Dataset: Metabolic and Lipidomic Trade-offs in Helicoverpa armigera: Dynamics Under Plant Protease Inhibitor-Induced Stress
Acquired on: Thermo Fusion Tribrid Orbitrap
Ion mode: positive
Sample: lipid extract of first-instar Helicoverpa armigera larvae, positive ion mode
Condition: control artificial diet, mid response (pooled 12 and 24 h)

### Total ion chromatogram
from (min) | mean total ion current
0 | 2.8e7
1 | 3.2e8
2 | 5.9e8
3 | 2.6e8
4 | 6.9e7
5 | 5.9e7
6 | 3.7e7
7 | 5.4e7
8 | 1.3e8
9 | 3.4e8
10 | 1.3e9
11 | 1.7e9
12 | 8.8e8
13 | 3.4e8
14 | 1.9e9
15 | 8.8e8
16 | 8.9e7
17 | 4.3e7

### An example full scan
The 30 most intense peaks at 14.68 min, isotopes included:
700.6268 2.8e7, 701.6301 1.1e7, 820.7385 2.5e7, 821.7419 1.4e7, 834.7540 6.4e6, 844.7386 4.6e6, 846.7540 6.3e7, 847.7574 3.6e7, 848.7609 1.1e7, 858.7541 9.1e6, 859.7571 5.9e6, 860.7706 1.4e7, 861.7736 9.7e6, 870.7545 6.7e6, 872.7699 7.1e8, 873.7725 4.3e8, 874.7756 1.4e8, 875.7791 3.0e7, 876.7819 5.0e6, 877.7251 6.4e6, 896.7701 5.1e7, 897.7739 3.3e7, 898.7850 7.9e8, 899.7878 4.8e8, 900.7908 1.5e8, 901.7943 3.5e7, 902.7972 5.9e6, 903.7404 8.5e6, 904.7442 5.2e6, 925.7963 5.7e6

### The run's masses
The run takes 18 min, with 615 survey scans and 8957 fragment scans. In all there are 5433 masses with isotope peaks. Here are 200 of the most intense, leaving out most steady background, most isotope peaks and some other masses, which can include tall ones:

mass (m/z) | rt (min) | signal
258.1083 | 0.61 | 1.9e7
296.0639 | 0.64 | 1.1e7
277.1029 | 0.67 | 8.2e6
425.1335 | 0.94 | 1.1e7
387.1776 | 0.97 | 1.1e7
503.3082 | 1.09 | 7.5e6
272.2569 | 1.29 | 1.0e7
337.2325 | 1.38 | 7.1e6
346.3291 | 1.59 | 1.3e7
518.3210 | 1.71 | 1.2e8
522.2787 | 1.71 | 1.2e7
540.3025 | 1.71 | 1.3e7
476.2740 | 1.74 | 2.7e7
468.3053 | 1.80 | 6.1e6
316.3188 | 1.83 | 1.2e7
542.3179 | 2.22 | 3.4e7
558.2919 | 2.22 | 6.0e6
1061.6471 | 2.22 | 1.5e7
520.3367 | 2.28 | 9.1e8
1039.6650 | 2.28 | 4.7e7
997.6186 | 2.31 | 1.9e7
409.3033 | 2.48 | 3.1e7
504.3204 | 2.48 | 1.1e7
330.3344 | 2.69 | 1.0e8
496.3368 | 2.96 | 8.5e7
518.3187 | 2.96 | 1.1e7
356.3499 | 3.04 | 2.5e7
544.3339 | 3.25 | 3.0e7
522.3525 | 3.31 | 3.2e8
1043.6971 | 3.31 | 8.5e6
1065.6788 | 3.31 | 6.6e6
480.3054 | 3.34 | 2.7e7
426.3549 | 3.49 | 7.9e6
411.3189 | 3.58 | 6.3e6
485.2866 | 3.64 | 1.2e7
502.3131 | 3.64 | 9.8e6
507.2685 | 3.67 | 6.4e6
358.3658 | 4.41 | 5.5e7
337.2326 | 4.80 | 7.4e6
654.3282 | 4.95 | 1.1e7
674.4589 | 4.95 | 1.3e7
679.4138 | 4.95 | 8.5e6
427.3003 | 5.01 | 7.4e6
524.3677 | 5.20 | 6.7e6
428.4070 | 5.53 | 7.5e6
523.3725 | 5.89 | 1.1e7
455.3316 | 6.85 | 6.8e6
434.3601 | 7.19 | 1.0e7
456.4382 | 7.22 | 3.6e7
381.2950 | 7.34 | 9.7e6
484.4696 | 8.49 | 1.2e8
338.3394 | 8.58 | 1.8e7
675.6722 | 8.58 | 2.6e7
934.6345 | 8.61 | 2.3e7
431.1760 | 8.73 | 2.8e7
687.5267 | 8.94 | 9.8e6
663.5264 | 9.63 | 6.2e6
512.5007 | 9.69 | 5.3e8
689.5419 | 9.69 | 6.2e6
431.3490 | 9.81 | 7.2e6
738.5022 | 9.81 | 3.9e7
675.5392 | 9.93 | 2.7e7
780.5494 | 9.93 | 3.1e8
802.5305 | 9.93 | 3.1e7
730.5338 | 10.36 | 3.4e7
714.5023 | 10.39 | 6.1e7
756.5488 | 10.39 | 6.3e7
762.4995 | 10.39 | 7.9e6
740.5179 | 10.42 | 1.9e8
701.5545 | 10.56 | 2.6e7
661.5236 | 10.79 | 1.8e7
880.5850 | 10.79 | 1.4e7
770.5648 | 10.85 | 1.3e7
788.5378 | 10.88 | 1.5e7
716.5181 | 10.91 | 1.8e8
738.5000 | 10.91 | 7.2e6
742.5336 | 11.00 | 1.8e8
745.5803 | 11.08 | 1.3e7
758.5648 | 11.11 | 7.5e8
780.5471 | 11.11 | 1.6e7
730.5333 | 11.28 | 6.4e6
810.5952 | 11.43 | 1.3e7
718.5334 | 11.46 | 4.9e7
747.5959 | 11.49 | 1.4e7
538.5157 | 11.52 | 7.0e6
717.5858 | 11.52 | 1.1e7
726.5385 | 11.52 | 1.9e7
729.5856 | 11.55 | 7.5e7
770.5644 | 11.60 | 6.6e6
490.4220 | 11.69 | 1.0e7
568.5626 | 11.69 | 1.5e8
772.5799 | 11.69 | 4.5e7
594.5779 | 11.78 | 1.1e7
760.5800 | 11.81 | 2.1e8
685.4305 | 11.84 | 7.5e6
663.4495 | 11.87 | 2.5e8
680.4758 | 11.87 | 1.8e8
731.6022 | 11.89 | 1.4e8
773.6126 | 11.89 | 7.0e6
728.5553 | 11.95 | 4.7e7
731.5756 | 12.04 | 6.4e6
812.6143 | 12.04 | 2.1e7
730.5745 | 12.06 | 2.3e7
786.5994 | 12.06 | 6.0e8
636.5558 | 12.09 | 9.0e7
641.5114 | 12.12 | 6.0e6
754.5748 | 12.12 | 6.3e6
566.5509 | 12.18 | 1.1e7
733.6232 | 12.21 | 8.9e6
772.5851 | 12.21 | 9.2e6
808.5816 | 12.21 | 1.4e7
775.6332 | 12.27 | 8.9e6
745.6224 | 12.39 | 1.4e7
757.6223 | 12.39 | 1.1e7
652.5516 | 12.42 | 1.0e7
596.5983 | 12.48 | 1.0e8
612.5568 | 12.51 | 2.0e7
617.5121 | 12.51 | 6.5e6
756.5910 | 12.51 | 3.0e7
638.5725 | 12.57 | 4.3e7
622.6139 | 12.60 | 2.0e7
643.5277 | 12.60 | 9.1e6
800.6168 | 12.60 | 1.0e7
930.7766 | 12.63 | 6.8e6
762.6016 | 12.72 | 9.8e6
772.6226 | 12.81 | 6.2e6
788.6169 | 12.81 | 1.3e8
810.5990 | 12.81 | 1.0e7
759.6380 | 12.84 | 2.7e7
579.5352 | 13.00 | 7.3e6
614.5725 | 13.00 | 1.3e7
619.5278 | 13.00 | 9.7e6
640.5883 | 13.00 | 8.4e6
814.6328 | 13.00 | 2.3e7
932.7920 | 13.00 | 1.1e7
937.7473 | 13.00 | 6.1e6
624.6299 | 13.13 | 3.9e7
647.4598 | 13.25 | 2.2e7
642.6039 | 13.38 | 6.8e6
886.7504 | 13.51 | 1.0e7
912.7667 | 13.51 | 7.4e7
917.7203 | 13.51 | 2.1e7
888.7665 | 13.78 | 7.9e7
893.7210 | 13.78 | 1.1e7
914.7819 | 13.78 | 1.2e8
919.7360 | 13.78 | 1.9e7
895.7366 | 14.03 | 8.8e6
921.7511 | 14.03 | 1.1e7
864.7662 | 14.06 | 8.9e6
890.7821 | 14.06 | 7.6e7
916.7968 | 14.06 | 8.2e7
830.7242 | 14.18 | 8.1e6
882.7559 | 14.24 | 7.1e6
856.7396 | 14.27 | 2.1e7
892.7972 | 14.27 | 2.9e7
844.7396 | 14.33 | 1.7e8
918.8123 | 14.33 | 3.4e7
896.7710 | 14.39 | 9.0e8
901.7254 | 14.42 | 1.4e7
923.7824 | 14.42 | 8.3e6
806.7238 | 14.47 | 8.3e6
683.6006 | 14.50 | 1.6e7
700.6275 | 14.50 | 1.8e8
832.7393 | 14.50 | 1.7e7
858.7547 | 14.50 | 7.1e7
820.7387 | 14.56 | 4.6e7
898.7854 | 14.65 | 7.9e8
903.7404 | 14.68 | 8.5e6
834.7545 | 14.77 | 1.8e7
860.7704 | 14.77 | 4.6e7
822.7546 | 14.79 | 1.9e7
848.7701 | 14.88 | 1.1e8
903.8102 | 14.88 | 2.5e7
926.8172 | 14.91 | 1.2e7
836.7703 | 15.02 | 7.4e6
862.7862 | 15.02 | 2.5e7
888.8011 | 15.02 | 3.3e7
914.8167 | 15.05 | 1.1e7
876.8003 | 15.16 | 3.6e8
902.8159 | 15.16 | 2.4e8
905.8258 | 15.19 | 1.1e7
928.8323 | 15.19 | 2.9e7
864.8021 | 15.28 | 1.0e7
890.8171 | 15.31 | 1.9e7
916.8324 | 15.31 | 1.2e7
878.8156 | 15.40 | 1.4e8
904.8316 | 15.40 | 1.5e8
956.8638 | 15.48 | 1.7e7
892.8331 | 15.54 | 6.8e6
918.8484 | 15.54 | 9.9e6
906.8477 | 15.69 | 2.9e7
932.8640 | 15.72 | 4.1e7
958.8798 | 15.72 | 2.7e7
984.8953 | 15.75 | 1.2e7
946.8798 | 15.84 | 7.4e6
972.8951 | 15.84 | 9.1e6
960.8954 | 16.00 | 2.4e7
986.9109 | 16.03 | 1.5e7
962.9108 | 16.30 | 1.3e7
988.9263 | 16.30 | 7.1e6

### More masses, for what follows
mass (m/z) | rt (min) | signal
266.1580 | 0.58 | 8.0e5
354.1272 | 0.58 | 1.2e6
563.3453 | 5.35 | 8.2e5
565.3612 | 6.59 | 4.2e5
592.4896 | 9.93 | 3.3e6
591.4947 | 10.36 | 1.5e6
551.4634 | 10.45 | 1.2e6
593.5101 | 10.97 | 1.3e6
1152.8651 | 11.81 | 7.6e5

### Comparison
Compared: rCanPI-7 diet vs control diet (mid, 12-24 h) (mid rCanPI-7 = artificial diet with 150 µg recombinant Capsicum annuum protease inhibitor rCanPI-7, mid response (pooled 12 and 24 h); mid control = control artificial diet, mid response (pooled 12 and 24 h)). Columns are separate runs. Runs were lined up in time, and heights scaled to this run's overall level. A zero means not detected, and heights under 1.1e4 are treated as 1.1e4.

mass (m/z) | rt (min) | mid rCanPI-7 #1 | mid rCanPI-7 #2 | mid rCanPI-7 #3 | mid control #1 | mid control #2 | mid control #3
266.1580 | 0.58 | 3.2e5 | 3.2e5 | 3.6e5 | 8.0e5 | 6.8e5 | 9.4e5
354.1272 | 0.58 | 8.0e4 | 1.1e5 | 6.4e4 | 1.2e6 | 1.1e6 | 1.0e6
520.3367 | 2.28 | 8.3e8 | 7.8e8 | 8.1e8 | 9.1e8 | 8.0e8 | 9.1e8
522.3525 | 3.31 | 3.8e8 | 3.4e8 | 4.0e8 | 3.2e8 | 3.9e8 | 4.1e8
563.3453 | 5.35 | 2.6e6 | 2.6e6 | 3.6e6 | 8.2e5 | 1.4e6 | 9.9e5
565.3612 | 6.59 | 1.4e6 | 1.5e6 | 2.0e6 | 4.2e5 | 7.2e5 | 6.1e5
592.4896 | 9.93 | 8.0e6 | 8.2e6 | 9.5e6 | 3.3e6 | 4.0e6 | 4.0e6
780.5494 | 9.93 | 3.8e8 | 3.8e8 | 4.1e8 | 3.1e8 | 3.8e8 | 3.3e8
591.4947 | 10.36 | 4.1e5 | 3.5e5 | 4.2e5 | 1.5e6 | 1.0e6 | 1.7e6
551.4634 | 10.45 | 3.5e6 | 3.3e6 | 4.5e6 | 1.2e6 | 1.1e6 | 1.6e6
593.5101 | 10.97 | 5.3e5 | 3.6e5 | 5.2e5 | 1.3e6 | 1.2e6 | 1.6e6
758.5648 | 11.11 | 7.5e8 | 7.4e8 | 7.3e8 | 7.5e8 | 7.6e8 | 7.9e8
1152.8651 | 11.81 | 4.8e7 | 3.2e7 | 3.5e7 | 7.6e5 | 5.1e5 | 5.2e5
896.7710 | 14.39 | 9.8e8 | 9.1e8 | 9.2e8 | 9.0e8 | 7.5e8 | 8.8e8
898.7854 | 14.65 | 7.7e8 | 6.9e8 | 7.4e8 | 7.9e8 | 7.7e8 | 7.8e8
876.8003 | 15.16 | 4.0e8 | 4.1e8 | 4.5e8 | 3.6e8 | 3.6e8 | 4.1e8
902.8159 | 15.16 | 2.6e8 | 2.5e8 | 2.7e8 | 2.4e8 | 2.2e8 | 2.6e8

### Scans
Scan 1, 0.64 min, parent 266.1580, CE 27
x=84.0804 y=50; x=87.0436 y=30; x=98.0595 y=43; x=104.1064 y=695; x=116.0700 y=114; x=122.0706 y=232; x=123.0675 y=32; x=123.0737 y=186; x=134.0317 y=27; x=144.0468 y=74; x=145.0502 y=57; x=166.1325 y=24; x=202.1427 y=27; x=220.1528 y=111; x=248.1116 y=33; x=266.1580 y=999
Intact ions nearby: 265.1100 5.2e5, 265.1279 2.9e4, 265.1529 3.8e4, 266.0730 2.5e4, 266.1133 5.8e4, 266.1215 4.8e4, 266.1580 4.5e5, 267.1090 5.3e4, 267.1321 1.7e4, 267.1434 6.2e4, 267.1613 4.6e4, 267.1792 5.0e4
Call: Likely formula C11H24NO6 ([M]+, ion C11H24NO6+). A better scan would help confirm this. (p = 0.75).
Peak assignments: 266.1580 = precursor; 220.1528 = C10H22NO4+ (CH2O2 lost); 145.0502 = C6H9O4+; 116.0700 = C5H10NO2+; 104.1064 = C5H14NO+; 98.0595 = C5H8NO+; 87.0436 = C4H7O2+; 84.0804 = C5H10N+
Ranked candidates for C11H24NO6 [M]+: 42% C[N+](C)(C)CCOC1OC(CO)C(O)C(O)C1O; 6% C[N+](C)(C)CCOCC1OC(O)C(O)C(O)C1O; 3% C[N+](C)(C)CCOC1(CO)OC(CO)C(O)C1O (in silico); 49% none of these

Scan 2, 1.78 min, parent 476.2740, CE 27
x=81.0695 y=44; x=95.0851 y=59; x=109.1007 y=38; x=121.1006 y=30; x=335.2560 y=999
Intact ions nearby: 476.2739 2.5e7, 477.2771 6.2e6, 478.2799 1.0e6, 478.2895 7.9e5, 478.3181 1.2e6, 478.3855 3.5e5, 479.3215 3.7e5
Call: Lipid: LPE 18:3 (C23H42NO7P, [M+H]+). Double-bond position and branching are not determined.
Peak assignments: 335.2560 = C21H35O3+; 95.0851 = C7H11+; 81.0695 = C6H9+

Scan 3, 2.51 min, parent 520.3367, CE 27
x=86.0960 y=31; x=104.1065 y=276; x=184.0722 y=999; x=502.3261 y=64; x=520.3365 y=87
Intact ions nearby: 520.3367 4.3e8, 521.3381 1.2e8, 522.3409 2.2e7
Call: lysophosphatidylcholine; LPC 18:2; C26H50NO7P; [M+H]+.
Peak assignments: 520.3365 = precursor; 502.3261 = C26H49NO6P+ (H2O lost); 184.0722 = C5H15NO4P+; 104.1065 = C5H14NO+

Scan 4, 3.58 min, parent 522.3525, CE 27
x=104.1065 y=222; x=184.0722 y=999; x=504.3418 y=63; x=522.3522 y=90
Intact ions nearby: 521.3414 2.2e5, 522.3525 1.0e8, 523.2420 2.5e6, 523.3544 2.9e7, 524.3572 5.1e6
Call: lysophosphatidylcholine; LPC 18:1; C26H52NO7P; [M+H]+. Double-bond position and branching are not determined.
Peak assignments: 522.3522 = precursor; 504.3418 = C26H51NO6P+ (H2O lost); 184.0722 = C5H15NO4P+; 104.1065 = C5H14NO+

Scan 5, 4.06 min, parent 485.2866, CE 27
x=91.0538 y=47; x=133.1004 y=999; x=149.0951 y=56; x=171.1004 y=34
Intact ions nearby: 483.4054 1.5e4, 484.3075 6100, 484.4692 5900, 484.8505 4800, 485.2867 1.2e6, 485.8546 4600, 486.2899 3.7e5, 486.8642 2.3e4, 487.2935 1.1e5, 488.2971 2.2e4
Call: Level 3: C29H40O6 | [M+H]+ | CCCc1ccc(C2OC(C(O)CO)C3OC(c4ccc(CCC)cc4)OC(CCC)C3O2)cc1 or isomer. (Benzenoids / Benzene and substituted derivatives).
Peak assignments: 149.0951 = C10H13O+; 133.1004 = C10H13+; 91.0538 = C7H7+

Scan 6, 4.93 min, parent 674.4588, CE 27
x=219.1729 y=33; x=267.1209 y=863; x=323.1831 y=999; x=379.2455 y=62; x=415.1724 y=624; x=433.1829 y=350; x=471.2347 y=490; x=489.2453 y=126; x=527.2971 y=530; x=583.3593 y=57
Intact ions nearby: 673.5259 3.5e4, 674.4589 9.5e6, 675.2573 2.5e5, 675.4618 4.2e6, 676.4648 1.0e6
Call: Likely CC(C)(C)c1cc(CCC(=O)OCC(CO)(CO)COC(=O)CCc2cc(C(C)(C)C)c(O)c(C(C)(C)C)c2)cc(C(C)(C)C)c1O (C39H60O8, [M+NH4]+). (p = 0.76). Likely class: Benzene and substituted derivatives.
Peak assignments: 489.2453 = C27H37O8+; 433.1829 = C23H29O8+; 379.2455 = C22H35O5+; 323.1831 = C18H27O5+; 267.1209 = C14H19O5+
Ranked candidates for C39H60O8 [M+NH4]+: 76% CC(C)(C)c1cc(CCC(=O)OCC(CO)(CO)COC(=O)CCc2cc(C(C)(C)C)c(O)c(C(C)(C)C)c2)cc(C(C)(C)C)c1O; 24% none of these

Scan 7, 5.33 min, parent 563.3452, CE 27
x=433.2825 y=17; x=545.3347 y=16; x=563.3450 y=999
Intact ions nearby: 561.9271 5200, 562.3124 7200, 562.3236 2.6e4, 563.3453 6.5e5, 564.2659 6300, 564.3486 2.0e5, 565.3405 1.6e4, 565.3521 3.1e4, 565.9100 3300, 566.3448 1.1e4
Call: Likely formula C29H52N2O5S ([M+Na]+, ion C29H52N2NaO5S+). (p = 0.89). Likely class: Fatty Acyls. This ion alone may not settle the call.
Peak assignments: 563.3450 = precursor; 545.3347 = C29H50N2NaO4S+ (H2O lost)

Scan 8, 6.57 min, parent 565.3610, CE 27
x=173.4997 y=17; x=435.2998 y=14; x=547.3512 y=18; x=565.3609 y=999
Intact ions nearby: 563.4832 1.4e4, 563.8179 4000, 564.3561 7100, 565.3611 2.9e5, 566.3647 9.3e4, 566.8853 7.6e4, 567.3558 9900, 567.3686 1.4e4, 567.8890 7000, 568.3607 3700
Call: Likely formula C29H54N2O5S ([M+Na]+, ion C29H54N2NaO5S+). (p = 0.89). Likely class: Fatty Acyls. This ion alone may not settle the call.
Peak assignments: 565.3609 = precursor; 547.3512 = C29H52N2NaO4S+ (H2O lost)

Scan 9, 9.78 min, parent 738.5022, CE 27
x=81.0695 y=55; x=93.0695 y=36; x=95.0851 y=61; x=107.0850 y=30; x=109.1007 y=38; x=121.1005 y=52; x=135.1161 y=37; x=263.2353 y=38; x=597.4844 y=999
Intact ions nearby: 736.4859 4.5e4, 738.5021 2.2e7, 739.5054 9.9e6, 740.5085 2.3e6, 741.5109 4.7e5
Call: Level 3: PE 36:5 | C41H72NO8P | [M+H]+. Only the total of carbons and double bonds is known.
Peak assignments: 597.4844 = C39H65O4+; 121.1005 = C9H13+; 95.0851 = C7H11+; 81.0695 = C6H9+

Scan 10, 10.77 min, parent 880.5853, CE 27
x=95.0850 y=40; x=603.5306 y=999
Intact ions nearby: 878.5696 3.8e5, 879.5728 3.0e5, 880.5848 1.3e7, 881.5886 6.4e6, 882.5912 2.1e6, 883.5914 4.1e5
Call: PI 36:2, C45H83O13P, [M+NH4]+; phosphatidylinositol by its class-specific fragments. Only the total of carbons and double bonds is known.
Peak assignments: 603.5306 = C39H71O4+; 95.0850 = C7H11+

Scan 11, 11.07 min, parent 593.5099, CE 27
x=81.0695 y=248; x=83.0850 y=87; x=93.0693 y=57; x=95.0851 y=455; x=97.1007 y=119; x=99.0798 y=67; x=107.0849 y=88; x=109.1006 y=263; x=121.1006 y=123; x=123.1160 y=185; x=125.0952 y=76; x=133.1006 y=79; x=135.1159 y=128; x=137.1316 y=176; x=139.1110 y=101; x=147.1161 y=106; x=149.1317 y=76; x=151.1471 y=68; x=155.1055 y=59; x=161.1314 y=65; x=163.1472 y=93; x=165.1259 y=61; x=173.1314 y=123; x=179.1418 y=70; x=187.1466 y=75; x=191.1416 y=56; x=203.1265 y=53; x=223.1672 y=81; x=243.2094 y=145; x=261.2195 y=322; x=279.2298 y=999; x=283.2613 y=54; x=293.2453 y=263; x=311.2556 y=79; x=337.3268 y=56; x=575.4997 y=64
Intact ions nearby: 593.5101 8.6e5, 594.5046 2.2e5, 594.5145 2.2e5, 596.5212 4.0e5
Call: Likely formula C37H68O5 ([M+H]+, ion C37H69O5+). (p = 0.85). Likely class: Fatty Acyls.
Peak assignments: 575.4997 = C37H67O4+ (H2O lost); 311.2556 = C19H35O3+; 293.2453 = C19H33O2+; 283.2613 = C18H35O2+; 279.2298 = C18H31O2+; 261.2195 = C18H29O+; 243.2094 = C18H27+; 223.1672 = C14H23O2+; 203.1265 = C10H19O4+; 191.1416 = C13H19O+; 187.1466 = C14H19+; 179.1418 = C12H19O+; 173.1314 = C13H17+; 165.1259 = C11H17O+; 163.1472 = C12H19+; 161.1314 = C12H17+; 155.1055 = C9H15O2+; 151.1471 = C11H19+; 149.1317 = C11H17+; 147.1161 = C11H15+; 139.1110 = C9H15O+; 137.1316 = C10H17+; 135.1159 = C10H15+; 133.1006 = C10H13+; 125.0952 = C8H13O+; 123.1160 = C9H15+; 121.1006 = C9H13+; 109.1006 = C8H13+; 107.0849 = C8H11+; 99.0798 = C6H11O+; 97.1007 = C7H13+; 95.0851 = C7H11+; 93.0693 = C7H9+; 83.0850 = C6H11+; 81.0695 = C6H9+

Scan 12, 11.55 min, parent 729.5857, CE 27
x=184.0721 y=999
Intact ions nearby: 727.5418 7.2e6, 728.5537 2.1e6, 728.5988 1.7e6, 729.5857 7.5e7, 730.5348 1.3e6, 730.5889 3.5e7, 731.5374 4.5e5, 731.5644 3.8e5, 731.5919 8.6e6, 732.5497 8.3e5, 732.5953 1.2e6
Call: Lipid SM 36:2;O2 (C41H81N2O6P, [M+H]+); chains and positions are not fixed. (p = 1.00).
Peak assignments: 184.0721 = C5H15NO4P+

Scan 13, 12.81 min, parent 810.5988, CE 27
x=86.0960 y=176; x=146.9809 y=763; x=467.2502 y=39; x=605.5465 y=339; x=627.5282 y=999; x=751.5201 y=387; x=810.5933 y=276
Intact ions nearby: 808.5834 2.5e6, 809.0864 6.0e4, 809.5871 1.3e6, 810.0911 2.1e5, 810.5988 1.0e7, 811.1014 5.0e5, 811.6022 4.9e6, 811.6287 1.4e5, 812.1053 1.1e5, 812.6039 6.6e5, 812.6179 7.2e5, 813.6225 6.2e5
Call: Lipid PC 36:1 (C44H86NO8P, [M+Na]+); chains and positions are not fixed. This ion alone may not settle the call. (p = 0.92).
Peak assignments: 810.5933 = precursor; 751.5201 = C41H77NaO8P+ (C3H9N lost); 146.9809 = C2H5NaO4P+; 86.0960 = C5H12N+

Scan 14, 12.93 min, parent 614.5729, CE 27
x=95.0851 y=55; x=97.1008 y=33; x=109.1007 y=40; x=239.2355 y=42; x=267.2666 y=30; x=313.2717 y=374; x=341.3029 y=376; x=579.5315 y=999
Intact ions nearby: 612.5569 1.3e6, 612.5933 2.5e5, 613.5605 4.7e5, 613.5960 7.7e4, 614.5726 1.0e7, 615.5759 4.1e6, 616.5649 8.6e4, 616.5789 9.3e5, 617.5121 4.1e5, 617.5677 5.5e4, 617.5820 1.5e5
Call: Level 3: DG 16:0_18:0 | C37H72O5 | [M+NH4]+. Branching and the place of the chain on the backbone are not determined.
Peak assignments: 579.5315 = C37H71O4+ (H2O + NH3 lost); 341.3029 = C21H41O3+; 313.2717 = C19H37O3+; 239.2355 = C16H31O+; 95.0851 = C7H11+

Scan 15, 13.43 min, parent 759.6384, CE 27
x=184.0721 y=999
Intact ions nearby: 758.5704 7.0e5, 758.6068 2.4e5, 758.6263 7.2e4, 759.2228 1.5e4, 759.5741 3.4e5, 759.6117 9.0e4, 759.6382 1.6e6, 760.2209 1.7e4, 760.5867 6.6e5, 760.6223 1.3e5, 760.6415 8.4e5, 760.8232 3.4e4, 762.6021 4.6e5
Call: Lipid SM 38:1;O2 (C43H87N2O6P, [M+H]+); chains and positions are not fixed. (p = 1.00).
Peak assignments: 184.0721 = C5H15NO4P+

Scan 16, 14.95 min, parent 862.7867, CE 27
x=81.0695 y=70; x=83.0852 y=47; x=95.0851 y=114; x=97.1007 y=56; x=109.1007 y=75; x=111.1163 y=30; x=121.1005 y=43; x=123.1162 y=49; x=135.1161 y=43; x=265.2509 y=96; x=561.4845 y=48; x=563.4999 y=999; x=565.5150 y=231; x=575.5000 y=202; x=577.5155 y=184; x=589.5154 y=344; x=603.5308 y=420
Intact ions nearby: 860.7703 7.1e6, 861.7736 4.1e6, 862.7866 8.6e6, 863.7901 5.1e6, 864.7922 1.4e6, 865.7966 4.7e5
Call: Lipid: TG 51:2 (C54H100O6, [M+NH4]+). Sum composition; the individual chains are not resolved.
Peak assignments: 603.5308 = C39H71O4+; 589.5154 = C38H69O4+; 577.5155 = C37H69O4+; 575.5000 = C37H67O4+; 565.5150 = C36H69O4+; 563.4999 = C36H67O4+; 561.4845 = C36H65O4+; 265.2509 = C18H33O+; 135.1161 = C10H15+; 123.1162 = C9H15+; 121.1005 = C9H13+; 109.1007 = C8H13+; 97.1007 = C7H13+; 95.0851 = C7H11+; 83.0852 = C6H11+; 81.0695 = C6H9+

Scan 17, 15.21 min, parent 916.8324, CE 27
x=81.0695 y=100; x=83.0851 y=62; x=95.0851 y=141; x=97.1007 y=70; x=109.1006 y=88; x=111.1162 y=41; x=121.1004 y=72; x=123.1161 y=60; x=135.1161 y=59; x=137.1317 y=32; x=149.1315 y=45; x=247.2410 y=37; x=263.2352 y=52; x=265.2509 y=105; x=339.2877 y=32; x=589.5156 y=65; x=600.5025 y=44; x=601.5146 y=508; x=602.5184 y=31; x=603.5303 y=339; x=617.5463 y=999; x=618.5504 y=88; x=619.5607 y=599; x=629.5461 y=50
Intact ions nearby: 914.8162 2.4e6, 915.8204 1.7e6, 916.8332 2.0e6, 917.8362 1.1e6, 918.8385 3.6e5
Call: [M+NH4]+ of TG 55:3, C58H106O6 (rule-based lipid annotation).
Peak assignments: 629.5461 = C41H73O4+; 619.5607 = C40H75O4+; 617.5463 = C40H73O4+; 603.5303 = C39H71O4+; 601.5146 = C39H69O4+; 589.5156 = C38H69O4+; 265.2509 = C18H33O+; 263.2352 = C18H31O+; 149.1315 = C11H17+; 135.1161 = C10H15+; 123.1161 = C9H15+; 121.1004 = C9H13+; 111.1162 = C8H15+; 109.1006 = C8H13+; 97.1007 = C7H13+; 95.0851 = C7H11+; 83.0851 = C6H11+; 81.0695 = C6H9+

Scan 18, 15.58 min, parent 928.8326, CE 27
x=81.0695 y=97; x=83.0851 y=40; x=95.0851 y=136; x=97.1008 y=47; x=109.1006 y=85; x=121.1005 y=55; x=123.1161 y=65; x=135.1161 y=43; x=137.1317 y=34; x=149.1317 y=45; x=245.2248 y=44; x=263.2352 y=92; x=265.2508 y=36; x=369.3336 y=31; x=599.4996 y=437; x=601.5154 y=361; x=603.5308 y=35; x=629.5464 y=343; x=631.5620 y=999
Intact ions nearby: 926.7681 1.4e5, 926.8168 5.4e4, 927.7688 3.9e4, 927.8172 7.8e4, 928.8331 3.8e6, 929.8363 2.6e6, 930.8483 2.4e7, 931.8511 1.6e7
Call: [M+NH4]+ of TG 56:4, C59H106O6 (rule-based lipid annotation).
Peak assignments: 631.5620 = C41H75O4+; 629.5464 = C41H73O4+; 601.5154 = C39H69O4+; 599.4996 = C39H67O4+; 263.2352 = C18H31O+; 245.2248 = C18H29+; 149.1317 = C11H17+; 135.1161 = C10H15+; 123.1161 = C9H15+; 121.1005 = C9H13+; 109.1006 = C8H13+; 97.1008 = C7H13+; 95.0851 = C7H11+; 81.0695 = C6H9+

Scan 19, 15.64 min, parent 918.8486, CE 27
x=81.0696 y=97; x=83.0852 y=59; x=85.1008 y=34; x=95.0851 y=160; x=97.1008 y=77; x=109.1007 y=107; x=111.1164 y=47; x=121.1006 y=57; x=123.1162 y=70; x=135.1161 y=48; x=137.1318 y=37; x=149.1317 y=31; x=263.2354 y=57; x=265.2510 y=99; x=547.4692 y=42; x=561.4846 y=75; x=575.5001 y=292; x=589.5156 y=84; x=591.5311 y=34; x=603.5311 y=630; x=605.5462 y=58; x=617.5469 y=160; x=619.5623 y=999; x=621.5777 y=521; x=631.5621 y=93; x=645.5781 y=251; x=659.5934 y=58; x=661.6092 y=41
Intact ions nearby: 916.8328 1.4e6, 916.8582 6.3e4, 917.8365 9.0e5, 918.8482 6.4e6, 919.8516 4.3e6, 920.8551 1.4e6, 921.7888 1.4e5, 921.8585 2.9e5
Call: triacylglycerol; TG 55:2; C58H108O6; [M+NH4]+. Only the total of carbons and double bonds is known.
Peak assignments: 661.6092 = C43H81O4+; 659.5934 = C43H79O4+; 645.5781 = C42H77O4+; 631.5621 = C41H75O4+; 621.5777 = C40H77O4+; 619.5623 = C40H75O4+; 617.5469 = C40H73O4+; 605.5462 = C39H73O4+; 603.5311 = C39H71O4+; 589.5156 = C38H69O4+; 575.5001 = C37H67O4+; 561.4846 = C36H65O4+; 547.4692 = C35H63O4+; 265.2510 = C18H33O+; 263.2354 = C18H31O+; 135.1161 = C10H15+; 123.1162 = C9H15+; 121.1006 = C9H13+; 111.1164 = C8H15+; 109.1007 = C8H13+; 97.1008 = C7H13+; 95.0851 = C7H11+; 83.0852 = C6H11+; 81.0696 = C6H9+

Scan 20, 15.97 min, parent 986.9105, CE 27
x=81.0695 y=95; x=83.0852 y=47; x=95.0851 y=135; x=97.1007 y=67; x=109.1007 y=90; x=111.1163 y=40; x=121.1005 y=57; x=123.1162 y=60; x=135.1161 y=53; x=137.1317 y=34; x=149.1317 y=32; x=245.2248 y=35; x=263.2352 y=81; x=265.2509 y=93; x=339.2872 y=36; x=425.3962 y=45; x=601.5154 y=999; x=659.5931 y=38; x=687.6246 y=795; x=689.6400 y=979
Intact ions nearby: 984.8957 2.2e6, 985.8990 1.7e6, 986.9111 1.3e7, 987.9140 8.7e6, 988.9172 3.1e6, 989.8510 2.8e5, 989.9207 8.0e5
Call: Lipid: TG 60:3 (C63H116O6, [M+NH4]+). Only the total of carbons and double bonds is known.
Peak assignments: 689.6400 = C45H85O4+; 687.6246 = C45H83O4+; 601.5154 = C39H69O4+; 425.3962 = C27H53O3+; 265.2509 = C18H33O+; 263.2352 = C18H31O+; 135.1161 = C10H15+; 123.1162 = C9H15+; 121.1005 = C9H13+; 111.1163 = C8H15+; 109.1007 = C8H13+; 97.1007 = C7H13+; 95.0851 = C7H11+; 83.0852 = C6H11+; 81.0695 = C6H9+

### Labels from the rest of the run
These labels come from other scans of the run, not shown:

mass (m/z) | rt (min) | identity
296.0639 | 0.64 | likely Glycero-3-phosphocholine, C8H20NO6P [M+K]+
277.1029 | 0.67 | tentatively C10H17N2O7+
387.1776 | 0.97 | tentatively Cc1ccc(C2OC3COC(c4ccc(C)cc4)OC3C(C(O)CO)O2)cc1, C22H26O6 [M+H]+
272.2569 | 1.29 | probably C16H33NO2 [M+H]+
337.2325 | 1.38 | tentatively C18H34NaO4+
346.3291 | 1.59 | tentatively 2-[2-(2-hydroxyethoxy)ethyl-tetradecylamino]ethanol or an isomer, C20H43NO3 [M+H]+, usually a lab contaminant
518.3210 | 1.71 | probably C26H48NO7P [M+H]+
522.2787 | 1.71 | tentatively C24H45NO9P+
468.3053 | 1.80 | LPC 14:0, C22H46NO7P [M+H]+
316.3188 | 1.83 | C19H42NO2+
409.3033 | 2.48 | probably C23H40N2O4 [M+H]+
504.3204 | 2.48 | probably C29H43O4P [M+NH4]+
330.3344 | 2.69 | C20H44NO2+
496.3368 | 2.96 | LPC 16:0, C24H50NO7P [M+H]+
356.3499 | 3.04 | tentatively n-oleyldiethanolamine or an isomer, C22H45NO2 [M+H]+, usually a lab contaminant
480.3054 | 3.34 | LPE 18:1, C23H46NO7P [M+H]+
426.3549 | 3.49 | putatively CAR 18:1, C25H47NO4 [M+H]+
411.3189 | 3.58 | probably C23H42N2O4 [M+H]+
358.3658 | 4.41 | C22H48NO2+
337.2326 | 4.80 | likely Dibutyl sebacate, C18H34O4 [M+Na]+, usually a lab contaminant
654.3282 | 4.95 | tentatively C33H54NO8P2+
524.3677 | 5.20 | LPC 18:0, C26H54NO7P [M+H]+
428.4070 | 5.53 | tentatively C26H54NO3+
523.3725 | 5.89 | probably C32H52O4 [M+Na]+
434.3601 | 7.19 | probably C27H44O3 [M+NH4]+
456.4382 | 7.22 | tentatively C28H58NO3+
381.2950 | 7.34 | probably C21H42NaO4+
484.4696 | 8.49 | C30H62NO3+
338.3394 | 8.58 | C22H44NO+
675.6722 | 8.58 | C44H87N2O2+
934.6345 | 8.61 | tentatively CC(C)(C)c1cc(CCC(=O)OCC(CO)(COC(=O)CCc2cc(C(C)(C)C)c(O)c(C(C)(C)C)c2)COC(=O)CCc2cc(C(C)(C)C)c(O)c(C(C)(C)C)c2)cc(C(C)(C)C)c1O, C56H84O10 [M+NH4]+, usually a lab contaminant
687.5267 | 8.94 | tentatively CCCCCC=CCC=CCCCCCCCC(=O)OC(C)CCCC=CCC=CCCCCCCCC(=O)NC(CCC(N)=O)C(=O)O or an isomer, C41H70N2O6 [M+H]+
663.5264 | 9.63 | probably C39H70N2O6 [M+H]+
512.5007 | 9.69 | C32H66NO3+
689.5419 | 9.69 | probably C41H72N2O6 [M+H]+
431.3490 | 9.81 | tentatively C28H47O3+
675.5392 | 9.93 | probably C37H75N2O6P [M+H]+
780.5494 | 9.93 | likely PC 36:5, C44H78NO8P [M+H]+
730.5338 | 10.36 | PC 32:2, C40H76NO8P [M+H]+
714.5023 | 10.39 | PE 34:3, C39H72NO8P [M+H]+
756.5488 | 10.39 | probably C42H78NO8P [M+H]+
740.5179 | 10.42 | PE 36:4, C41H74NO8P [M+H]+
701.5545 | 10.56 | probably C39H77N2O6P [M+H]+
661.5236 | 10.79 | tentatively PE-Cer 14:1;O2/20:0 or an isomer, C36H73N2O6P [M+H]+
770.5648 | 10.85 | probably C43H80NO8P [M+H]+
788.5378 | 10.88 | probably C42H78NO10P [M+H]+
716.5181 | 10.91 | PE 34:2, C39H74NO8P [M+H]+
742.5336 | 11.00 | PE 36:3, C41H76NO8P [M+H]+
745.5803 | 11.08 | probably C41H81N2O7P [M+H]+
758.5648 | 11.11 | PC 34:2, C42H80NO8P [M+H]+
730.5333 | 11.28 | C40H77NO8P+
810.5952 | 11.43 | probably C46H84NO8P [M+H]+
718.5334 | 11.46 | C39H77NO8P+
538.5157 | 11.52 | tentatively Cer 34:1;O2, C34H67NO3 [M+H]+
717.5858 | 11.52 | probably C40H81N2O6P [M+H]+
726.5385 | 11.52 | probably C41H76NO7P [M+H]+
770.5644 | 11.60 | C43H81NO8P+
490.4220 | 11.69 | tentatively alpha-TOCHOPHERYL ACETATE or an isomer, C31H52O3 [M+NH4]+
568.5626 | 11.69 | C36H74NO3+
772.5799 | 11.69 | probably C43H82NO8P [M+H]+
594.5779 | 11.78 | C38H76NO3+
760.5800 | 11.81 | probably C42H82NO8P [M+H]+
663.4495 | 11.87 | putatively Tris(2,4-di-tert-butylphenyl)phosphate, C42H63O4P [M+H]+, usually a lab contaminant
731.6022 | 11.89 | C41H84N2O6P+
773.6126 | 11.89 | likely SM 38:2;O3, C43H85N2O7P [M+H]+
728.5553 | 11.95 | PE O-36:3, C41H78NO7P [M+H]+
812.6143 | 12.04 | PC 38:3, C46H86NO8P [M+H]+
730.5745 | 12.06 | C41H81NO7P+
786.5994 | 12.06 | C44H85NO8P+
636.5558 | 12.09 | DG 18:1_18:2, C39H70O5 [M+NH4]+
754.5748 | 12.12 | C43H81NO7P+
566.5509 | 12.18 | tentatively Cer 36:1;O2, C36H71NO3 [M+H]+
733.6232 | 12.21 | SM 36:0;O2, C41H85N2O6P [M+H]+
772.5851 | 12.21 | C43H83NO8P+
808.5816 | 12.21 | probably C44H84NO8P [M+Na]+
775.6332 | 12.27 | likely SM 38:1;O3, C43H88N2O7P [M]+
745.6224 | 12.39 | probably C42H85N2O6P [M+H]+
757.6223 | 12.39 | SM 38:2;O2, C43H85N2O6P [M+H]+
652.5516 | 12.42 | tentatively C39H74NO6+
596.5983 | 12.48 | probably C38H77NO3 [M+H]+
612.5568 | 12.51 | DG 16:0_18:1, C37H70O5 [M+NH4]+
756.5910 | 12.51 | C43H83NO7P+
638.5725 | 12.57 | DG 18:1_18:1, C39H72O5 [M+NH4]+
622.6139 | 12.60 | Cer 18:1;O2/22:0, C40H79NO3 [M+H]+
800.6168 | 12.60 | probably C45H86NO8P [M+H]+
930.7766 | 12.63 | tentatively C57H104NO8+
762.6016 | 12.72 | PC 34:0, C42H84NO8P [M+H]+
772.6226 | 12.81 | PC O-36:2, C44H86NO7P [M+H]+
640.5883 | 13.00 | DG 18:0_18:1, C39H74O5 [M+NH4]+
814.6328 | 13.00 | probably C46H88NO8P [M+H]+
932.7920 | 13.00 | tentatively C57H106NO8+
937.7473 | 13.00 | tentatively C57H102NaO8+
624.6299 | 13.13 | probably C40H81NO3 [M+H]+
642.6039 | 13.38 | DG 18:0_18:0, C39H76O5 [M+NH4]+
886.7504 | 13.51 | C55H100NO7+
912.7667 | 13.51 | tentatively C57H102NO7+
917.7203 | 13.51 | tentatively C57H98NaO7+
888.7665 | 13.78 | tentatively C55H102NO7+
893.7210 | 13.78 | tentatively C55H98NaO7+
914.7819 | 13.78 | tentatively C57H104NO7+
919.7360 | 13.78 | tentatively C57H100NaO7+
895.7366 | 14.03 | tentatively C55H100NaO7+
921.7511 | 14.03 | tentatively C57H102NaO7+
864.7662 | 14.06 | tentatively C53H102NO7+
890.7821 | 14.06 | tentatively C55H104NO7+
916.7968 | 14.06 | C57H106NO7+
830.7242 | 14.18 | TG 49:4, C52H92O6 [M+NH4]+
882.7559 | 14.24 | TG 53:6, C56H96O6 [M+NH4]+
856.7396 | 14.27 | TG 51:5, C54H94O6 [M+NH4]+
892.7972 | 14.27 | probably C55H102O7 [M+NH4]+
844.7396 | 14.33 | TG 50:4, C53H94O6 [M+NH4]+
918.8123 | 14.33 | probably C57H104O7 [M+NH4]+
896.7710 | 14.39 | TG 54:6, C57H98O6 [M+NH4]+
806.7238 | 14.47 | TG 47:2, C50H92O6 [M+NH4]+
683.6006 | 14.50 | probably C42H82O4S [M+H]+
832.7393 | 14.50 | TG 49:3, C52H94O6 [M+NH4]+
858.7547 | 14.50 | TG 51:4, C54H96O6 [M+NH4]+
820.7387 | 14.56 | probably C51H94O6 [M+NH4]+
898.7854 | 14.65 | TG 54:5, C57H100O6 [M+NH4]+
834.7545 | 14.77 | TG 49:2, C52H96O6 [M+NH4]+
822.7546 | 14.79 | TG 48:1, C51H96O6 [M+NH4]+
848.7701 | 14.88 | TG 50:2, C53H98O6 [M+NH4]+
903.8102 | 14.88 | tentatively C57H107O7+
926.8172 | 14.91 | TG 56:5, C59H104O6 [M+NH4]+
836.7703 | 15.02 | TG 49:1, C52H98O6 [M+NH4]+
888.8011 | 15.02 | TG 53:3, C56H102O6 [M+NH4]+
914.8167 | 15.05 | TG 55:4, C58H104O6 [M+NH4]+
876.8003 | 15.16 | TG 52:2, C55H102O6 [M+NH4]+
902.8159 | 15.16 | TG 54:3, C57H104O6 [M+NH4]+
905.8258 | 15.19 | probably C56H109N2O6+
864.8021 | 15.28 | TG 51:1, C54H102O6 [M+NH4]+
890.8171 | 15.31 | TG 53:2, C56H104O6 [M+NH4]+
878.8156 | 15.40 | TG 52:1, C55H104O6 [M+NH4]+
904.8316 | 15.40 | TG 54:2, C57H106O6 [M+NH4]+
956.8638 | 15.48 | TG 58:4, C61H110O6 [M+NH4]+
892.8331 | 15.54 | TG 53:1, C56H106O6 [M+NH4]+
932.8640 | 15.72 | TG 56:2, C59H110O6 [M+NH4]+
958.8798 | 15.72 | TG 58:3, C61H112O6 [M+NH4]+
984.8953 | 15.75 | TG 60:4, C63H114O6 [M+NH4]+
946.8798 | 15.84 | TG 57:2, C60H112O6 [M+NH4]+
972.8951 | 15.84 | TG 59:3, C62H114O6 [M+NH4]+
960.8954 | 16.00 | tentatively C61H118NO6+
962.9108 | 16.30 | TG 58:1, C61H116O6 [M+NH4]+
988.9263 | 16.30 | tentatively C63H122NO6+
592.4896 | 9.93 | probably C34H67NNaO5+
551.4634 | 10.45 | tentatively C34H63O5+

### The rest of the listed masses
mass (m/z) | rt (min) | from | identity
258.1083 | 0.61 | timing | probably [M+H]+ of the molecule that gives 296.0639 (likely Glycero-3-phosphocholine)
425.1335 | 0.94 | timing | probably [M+K]+ of the molecule that gives 387.1776 (C22H26O6)
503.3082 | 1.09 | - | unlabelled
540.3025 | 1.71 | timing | probably [M+Na]+ of the molecule that gives 518.3210 (C26H48NO7P)
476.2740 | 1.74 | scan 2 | LPE 18:3, C23H42NO7P [M+H]+
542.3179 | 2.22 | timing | probably [M+Na]+ of the molecule that gives 520.3367 (LPC 18:2)
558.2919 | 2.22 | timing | probably [M+K]+ of the molecule that gives 520.3367 (LPC 18:2)
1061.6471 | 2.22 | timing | probably [2M+Na]+ of the molecule that gives 520.3367 (LPC 18:2)
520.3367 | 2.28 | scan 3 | LPC 18:2, C26H50NO7P [M+H]+
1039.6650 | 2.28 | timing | probably [2M+H]+ of the molecule that gives 520.3367 (LPC 18:2)
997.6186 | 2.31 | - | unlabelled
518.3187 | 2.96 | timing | probably [M+Na]+ of the molecule that gives 496.3368 (LPC 16:0)
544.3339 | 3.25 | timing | probably [M+Na]+ of the molecule that gives 522.3525 (LPC 18:1)
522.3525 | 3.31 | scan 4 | LPC 18:1, C26H52NO7P [M+H]+
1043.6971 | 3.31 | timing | probably [2M+H]+ of the molecule that gives 522.3525 (LPC 18:1)
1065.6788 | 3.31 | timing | probably [2M+Na]+ of the molecule that gives 522.3525 (LPC 18:1)
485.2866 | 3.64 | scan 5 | tentatively CCCc1ccc(C2OC(C(O)CO)C3OC(c4ccc(CCC)cc4)OC(CCC)C3O2)cc1 or an isomer, C29H40O6 [M+H]+
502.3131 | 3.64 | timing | probably [M+NH4]+ of the molecule that gives 485.2866 (C29H40O6)
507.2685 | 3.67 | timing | probably [M+Na]+ of the molecule that gives 485.2866 (C29H40O6)
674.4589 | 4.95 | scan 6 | likely CC(C)(C)c1cc(CCC(=O)OCC(CO)(CO)COC(=O)CCc2cc(C(C)(C)C)c(O)c(C(C)(C)C)c2)cc(C(C)(C)C)c1O, C39H60O8 [M+NH4]+, usually a lab contaminant
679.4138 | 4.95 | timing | probably [M+Na]+ of the molecule that gives 674.4589 (C39H60O8), usually a lab contaminant
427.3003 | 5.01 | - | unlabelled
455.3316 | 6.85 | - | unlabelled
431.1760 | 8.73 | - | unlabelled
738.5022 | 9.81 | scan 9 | PE 36:5, C41H72NO8P [M+H]+
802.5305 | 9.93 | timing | probably [M+Na]+ of the molecule that gives 780.5494 (likely PC 36:5)
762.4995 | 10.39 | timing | probably [M+Na]+ of the molecule that gives 740.5179 (PE 36:4)
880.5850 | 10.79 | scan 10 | PI 36:2, C45H83O13P [M+NH4]+
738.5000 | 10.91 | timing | probably [M+Na]+ of the molecule that gives 716.5181 (PE 34:2)
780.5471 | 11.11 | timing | probably [M+Na]+ of the molecule that gives 758.5648 (PC 34:2)
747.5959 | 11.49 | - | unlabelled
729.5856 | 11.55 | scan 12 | SM 36:2;O2, C41H81N2O6P [M+H]+
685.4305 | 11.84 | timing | probably [M+Na]+ of the molecule that gives 663.4495 (putatively Tris(2,4-di-tert-butylphenyl)phosphate), usually a lab contaminant
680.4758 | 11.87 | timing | probably [M+NH4]+ of the molecule that gives 663.4495 (putatively Tris(2,4-di-tert-butylphenyl)phosphate), usually a lab contaminant
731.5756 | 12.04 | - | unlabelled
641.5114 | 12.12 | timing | probably [M+Na]+ of the molecule that gives 636.5558 (DG 18:1_18:2)
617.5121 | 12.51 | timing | probably [M+Na]+ of the molecule that gives 612.5568 (DG 16:0_18:1)
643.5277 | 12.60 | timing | probably [M+Na]+ of the molecule that gives 638.5725 (DG 18:1_18:1)
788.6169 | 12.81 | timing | probably [M+H]+ of the molecule that gives 810.5990 (likely PC 36:1)
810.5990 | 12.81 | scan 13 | likely PC 36:1, C44H86NO8P [M+Na]+
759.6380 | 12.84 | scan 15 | SM 38:1;O2, C43H87N2O6P [M+H]+
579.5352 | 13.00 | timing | probably [M+H-H2O]+ of the molecule that gives 614.5725 (DG 16:0_18:0)
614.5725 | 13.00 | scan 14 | DG 16:0_18:0, C37H72O5 [M+NH4]+
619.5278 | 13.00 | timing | probably [M+Na]+ of the molecule that gives 614.5725 (DG 16:0_18:0)
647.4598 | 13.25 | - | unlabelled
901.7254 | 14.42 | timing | probably [M+Na]+ of the molecule that gives 896.7710 (TG 54:6)
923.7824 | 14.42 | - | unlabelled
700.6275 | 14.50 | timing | probably [M+NH4]+ of the molecule that gives 683.6006 (C42H82O4S)
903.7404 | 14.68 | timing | probably [M+Na]+ of the molecule that gives 898.7854 (TG 54:5)
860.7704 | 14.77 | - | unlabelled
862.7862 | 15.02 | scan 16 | TG 51:2, C54H100O6 [M+NH4]+
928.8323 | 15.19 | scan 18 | TG 56:4, C59H106O6 [M+NH4]+
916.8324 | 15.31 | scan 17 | TG 55:3, C58H106O6 [M+NH4]+
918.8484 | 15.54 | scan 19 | TG 55:2, C58H108O6 [M+NH4]+
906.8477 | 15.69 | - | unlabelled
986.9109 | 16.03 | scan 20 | TG 60:3, C63H116O6 [M+NH4]+
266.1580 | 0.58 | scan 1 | probably C11H24NO6 [M]+
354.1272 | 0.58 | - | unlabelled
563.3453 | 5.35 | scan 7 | probably C29H52N2O5S [M+Na]+
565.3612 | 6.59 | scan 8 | probably C29H54N2O5S [M+Na]+
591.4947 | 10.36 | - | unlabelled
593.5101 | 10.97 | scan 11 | probably C37H68O5 [M+H]+
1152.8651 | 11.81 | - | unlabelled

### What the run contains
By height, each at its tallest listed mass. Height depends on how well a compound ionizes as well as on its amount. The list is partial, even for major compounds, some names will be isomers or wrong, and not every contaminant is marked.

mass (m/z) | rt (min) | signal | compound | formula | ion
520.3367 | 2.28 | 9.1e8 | LPC 18:2 | C26H50NO7P | [M+H]+
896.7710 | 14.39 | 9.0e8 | TG 54:6 | C57H98O6 | [M+NH4]+
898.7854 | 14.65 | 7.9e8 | TG 54:5 | C57H100O6 | [M+NH4]+
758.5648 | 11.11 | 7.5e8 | PC 34:2 | C42H80NO8P | [M+H]+
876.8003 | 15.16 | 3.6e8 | TG 52:2 | C55H102O6 | [M+NH4]+
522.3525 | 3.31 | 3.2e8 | LPC 18:1 | C26H52NO7P | [M+H]+
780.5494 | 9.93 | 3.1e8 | likely PC 36:5 | C44H78NO8P | [M+H]+
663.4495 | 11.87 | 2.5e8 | putatively Tris(2,4-di-tert-butylphenyl)phosphate, usually a lab contaminant | C42H63O4P | [M+H]+
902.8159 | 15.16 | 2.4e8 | TG 54:3 | C57H104O6 | [M+NH4]+
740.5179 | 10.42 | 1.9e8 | PE 36:4 | C41H74NO8P | [M+H]+
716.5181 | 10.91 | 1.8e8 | PE 34:2 | C39H74NO8P | [M+H]+
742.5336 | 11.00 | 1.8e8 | PE 36:3 | C41H76NO8P | [M+H]+
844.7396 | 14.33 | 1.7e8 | TG 50:4 | C53H94O6 | [M+NH4]+
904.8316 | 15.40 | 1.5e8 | TG 54:2 | C57H106O6 | [M+NH4]+
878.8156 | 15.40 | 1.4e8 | TG 52:1 | C55H104O6 | [M+NH4]+
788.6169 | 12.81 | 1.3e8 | likely PC 36:1 | C44H86NO8P | probably [M+H]+
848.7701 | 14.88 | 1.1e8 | TG 50:2 | C53H98O6 | [M+NH4]+
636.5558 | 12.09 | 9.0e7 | DG 18:1_18:2 | C39H70O5 | [M+NH4]+
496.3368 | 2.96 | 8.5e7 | LPC 16:0 | C24H50NO7P | [M+H]+
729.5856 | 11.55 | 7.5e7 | SM 36:2;O2 | C41H81N2O6P | [M+H]+
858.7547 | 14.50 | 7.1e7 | TG 51:4 | C54H96O6 | [M+NH4]+
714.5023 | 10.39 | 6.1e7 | PE 34:3 | C39H72NO8P | [M+H]+
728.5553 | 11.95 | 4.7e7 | PE O-36:3 | C41H78NO7P | [M+H]+
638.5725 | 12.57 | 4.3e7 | DG 18:1_18:1 | C39H72O5 | [M+NH4]+
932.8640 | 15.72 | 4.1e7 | TG 56:2 | C59H110O6 | [M+NH4]+
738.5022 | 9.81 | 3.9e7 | PE 36:5 | C41H72NO8P | [M+H]+
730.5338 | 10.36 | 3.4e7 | PC 32:2 | C40H76NO8P | [M+H]+
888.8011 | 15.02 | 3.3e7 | TG 53:3 | C56H102O6 | [M+NH4]+
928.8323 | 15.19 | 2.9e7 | TG 56:4 | C59H106O6 | [M+NH4]+
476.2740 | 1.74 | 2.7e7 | LPE 18:3 | C23H42NO7P | [M+H]+
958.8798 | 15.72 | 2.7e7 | TG 58:3 | C61H112O6 | [M+NH4]+
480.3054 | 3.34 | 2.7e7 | LPE 18:1 | C23H46NO7P | [M+H]+
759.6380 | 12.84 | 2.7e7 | SM 38:1;O2 | C43H87N2O6P | [M+H]+
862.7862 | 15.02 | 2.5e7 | TG 51:2 | C54H100O6 | [M+NH4]+
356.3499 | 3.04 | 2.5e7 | tentatively n-oleyldiethanolamine or an isomer, usually a lab contaminant | C22H45NO2 | [M+H]+
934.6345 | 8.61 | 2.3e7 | tentatively CC(C)(C)c1cc(CCC(=O)OCC(CO)(COC(=O)CCc2cc(C(C)(C)C)c(O)c(C(C)(C)C)c2)COC(=O)CCc2cc(C(C)(C)C)c(O)c(C(C)(C)C)c2)cc(C(C)(C)C)c1O, usually a lab contaminant | C56H84O10 | [M+NH4]+
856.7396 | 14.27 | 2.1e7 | TG 51:5 | C54H94O6 | [M+NH4]+
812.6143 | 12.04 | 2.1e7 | PC 38:3 | C46H86NO8P | [M+H]+
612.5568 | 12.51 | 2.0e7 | DG 16:0_18:1 | C37H70O5 | [M+NH4]+
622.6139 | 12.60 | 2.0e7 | Cer 18:1;O2/22:0 | C40H79NO3 | [M+H]+
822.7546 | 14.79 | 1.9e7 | TG 48:1 | C51H96O6 | [M+NH4]+
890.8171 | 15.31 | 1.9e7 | TG 53:2 | C56H104O6 | [M+NH4]+
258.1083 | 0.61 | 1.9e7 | likely Glycero-3-phosphocholine | C8H20NO6P | probably [M+H]+
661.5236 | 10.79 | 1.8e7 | tentatively PE-Cer 14:1;O2/20:0 or an isomer | C36H73N2O6P | [M+H]+
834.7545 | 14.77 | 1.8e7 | TG 49:2 | C52H96O6 | [M+NH4]+
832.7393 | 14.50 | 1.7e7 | TG 49:3 | C52H94O6 | [M+NH4]+
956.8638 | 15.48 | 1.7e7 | TG 58:4 | C61H110O6 | [M+NH4]+
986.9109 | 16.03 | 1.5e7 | TG 60:3 | C63H116O6 | [M+NH4]+
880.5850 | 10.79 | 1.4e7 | PI 36:2 | C45H83O13P | [M+NH4]+
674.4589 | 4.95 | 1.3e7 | likely CC(C)(C)c1cc(CCC(=O)OCC(CO)(CO)COC(=O)CCc2cc(C(C)(C)C)c(O)c(C(C)(C)C)c2)cc(C(C)(C)C)c1O, usually a lab contaminant | C39H60O8 | [M+NH4]+
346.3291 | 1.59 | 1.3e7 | tentatively 2-[2-(2-hydroxyethoxy)ethyl-tetradecylamino]ethanol or an isomer, usually a lab contaminant | C20H43NO3 | [M+H]+
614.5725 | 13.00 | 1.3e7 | DG 16:0_18:0 | C37H72O5 | [M+NH4]+
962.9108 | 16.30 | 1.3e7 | TG 58:1 | C61H116O6 | [M+NH4]+
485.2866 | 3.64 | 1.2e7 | tentatively CCCc1ccc(C2OC(C(O)CO)C3OC(c4ccc(CCC)cc4)OC(CCC)C3O2)cc1 or an isomer | C29H40O6 | [M+H]+
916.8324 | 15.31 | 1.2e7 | TG 55:3 | C58H106O6 | [M+NH4]+
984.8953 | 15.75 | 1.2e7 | TG 60:4 | C63H114O6 | [M+NH4]+
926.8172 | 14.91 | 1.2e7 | TG 56:5 | C59H104O6 | [M+NH4]+
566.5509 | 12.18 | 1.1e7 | tentatively Cer 36:1;O2 | C36H71NO3 | [M+H]+
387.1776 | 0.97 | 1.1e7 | tentatively Cc1ccc(C2OC3COC(c4ccc(C)cc4)OC3C(C(O)CO)O2)cc1 | C22H26O6 | [M+H]+
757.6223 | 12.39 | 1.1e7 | SM 38:2;O2 | C43H85N2O6P | [M+H]+
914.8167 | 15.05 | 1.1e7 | TG 55:4 | C58H104O6 | [M+NH4]+
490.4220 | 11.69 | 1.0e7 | tentatively alpha-TOCHOPHERYL ACETATE or an isomer | C31H52O3 | [M+NH4]+
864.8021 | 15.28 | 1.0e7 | TG 51:1 | C54H102O6 | [M+NH4]+
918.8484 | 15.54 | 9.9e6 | TG 55:2 | C58H108O6 | [M+NH4]+
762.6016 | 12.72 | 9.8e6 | PC 34:0 | C42H84NO8P | [M+H]+
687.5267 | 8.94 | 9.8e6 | tentatively CCCCCC=CCC=CCCCCCCCC(=O)OC(C)CCCC=CCC=CCCCCCCCC(=O)NC(CCC(N)=O)C(=O)O or an isomer | C41H70N2O6 | [M+H]+
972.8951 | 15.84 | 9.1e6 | TG 59:3 | C62H114O6 | [M+NH4]+
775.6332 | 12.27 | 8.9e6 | likely SM 38:1;O3 | C43H88N2O7P | [M]+
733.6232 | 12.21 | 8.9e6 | SM 36:0;O2 | C41H85N2O6P | [M+H]+
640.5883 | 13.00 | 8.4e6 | DG 18:0_18:1 | C39H74O5 | [M+NH4]+

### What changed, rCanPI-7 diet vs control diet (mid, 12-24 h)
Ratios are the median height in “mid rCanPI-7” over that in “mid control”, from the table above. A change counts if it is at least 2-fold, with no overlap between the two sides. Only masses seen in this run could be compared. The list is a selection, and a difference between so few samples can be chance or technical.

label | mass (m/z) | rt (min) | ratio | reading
unlabelled | 1152.8651 | 11.81 | 67 | up in mid rCanPI-7
tentatively C34H63O5+ | 551.4634 | 10.45 | 2.9 | up in mid rCanPI-7
probably C29H52N2O5S [M+Na]+ | 563.3453 | 5.35 | 2.6 | up in mid rCanPI-7
probably C29H54N2O5S [M+Na]+ | 565.3612 | 6.59 | 2.5 | up in mid rCanPI-7
probably C34H67NNaO5+ | 592.4896 | 9.93 | 2.05 | up in mid rCanPI-7
likely PC 36:5, C44H78NO8P [M+H]+ | 780.5494 | 9.93 | 1.2 | no clear difference
TG 52:2, C55H102O6 [M+NH4]+ | 876.8003 | 15.16 | 1.1 | no clear difference
TG 54:3, C57H104O6 [M+NH4]+ | 902.8159 | 15.16 | 1.1 | no clear difference
TG 54:6, C57H98O6 [M+NH4]+ | 896.7710 | 14.39 | 1 | no clear difference
LPC 18:1, C26H52NO7P [M+H]+ | 522.3525 | 3.31 | 0.97 | no clear difference
PC 34:2, C42H80NO8P [M+H]+ | 758.5648 | 11.11 | 0.97 | no clear difference
TG 54:5, C57H100O6 [M+NH4]+ | 898.7854 | 14.65 | 0.95 | no clear difference
LPC 18:2, C26H50NO7P [M+H]+ | 520.3367 | 2.28 | 0.89 | no clear difference
probably C37H68O5 [M+H]+ | 593.5101 | 10.97 | 0.4 | down in mid rCanPI-7
probably C11H24NO6 [M]+ | 266.1580 | 0.58 | 0.4 | down in mid rCanPI-7
unlabelled | 591.4947 | 10.36 | 0.27 | down in mid rCanPI-7
unlabelled | 354.1272 | 0.58 | 0.073 | down in mid rCanPI-7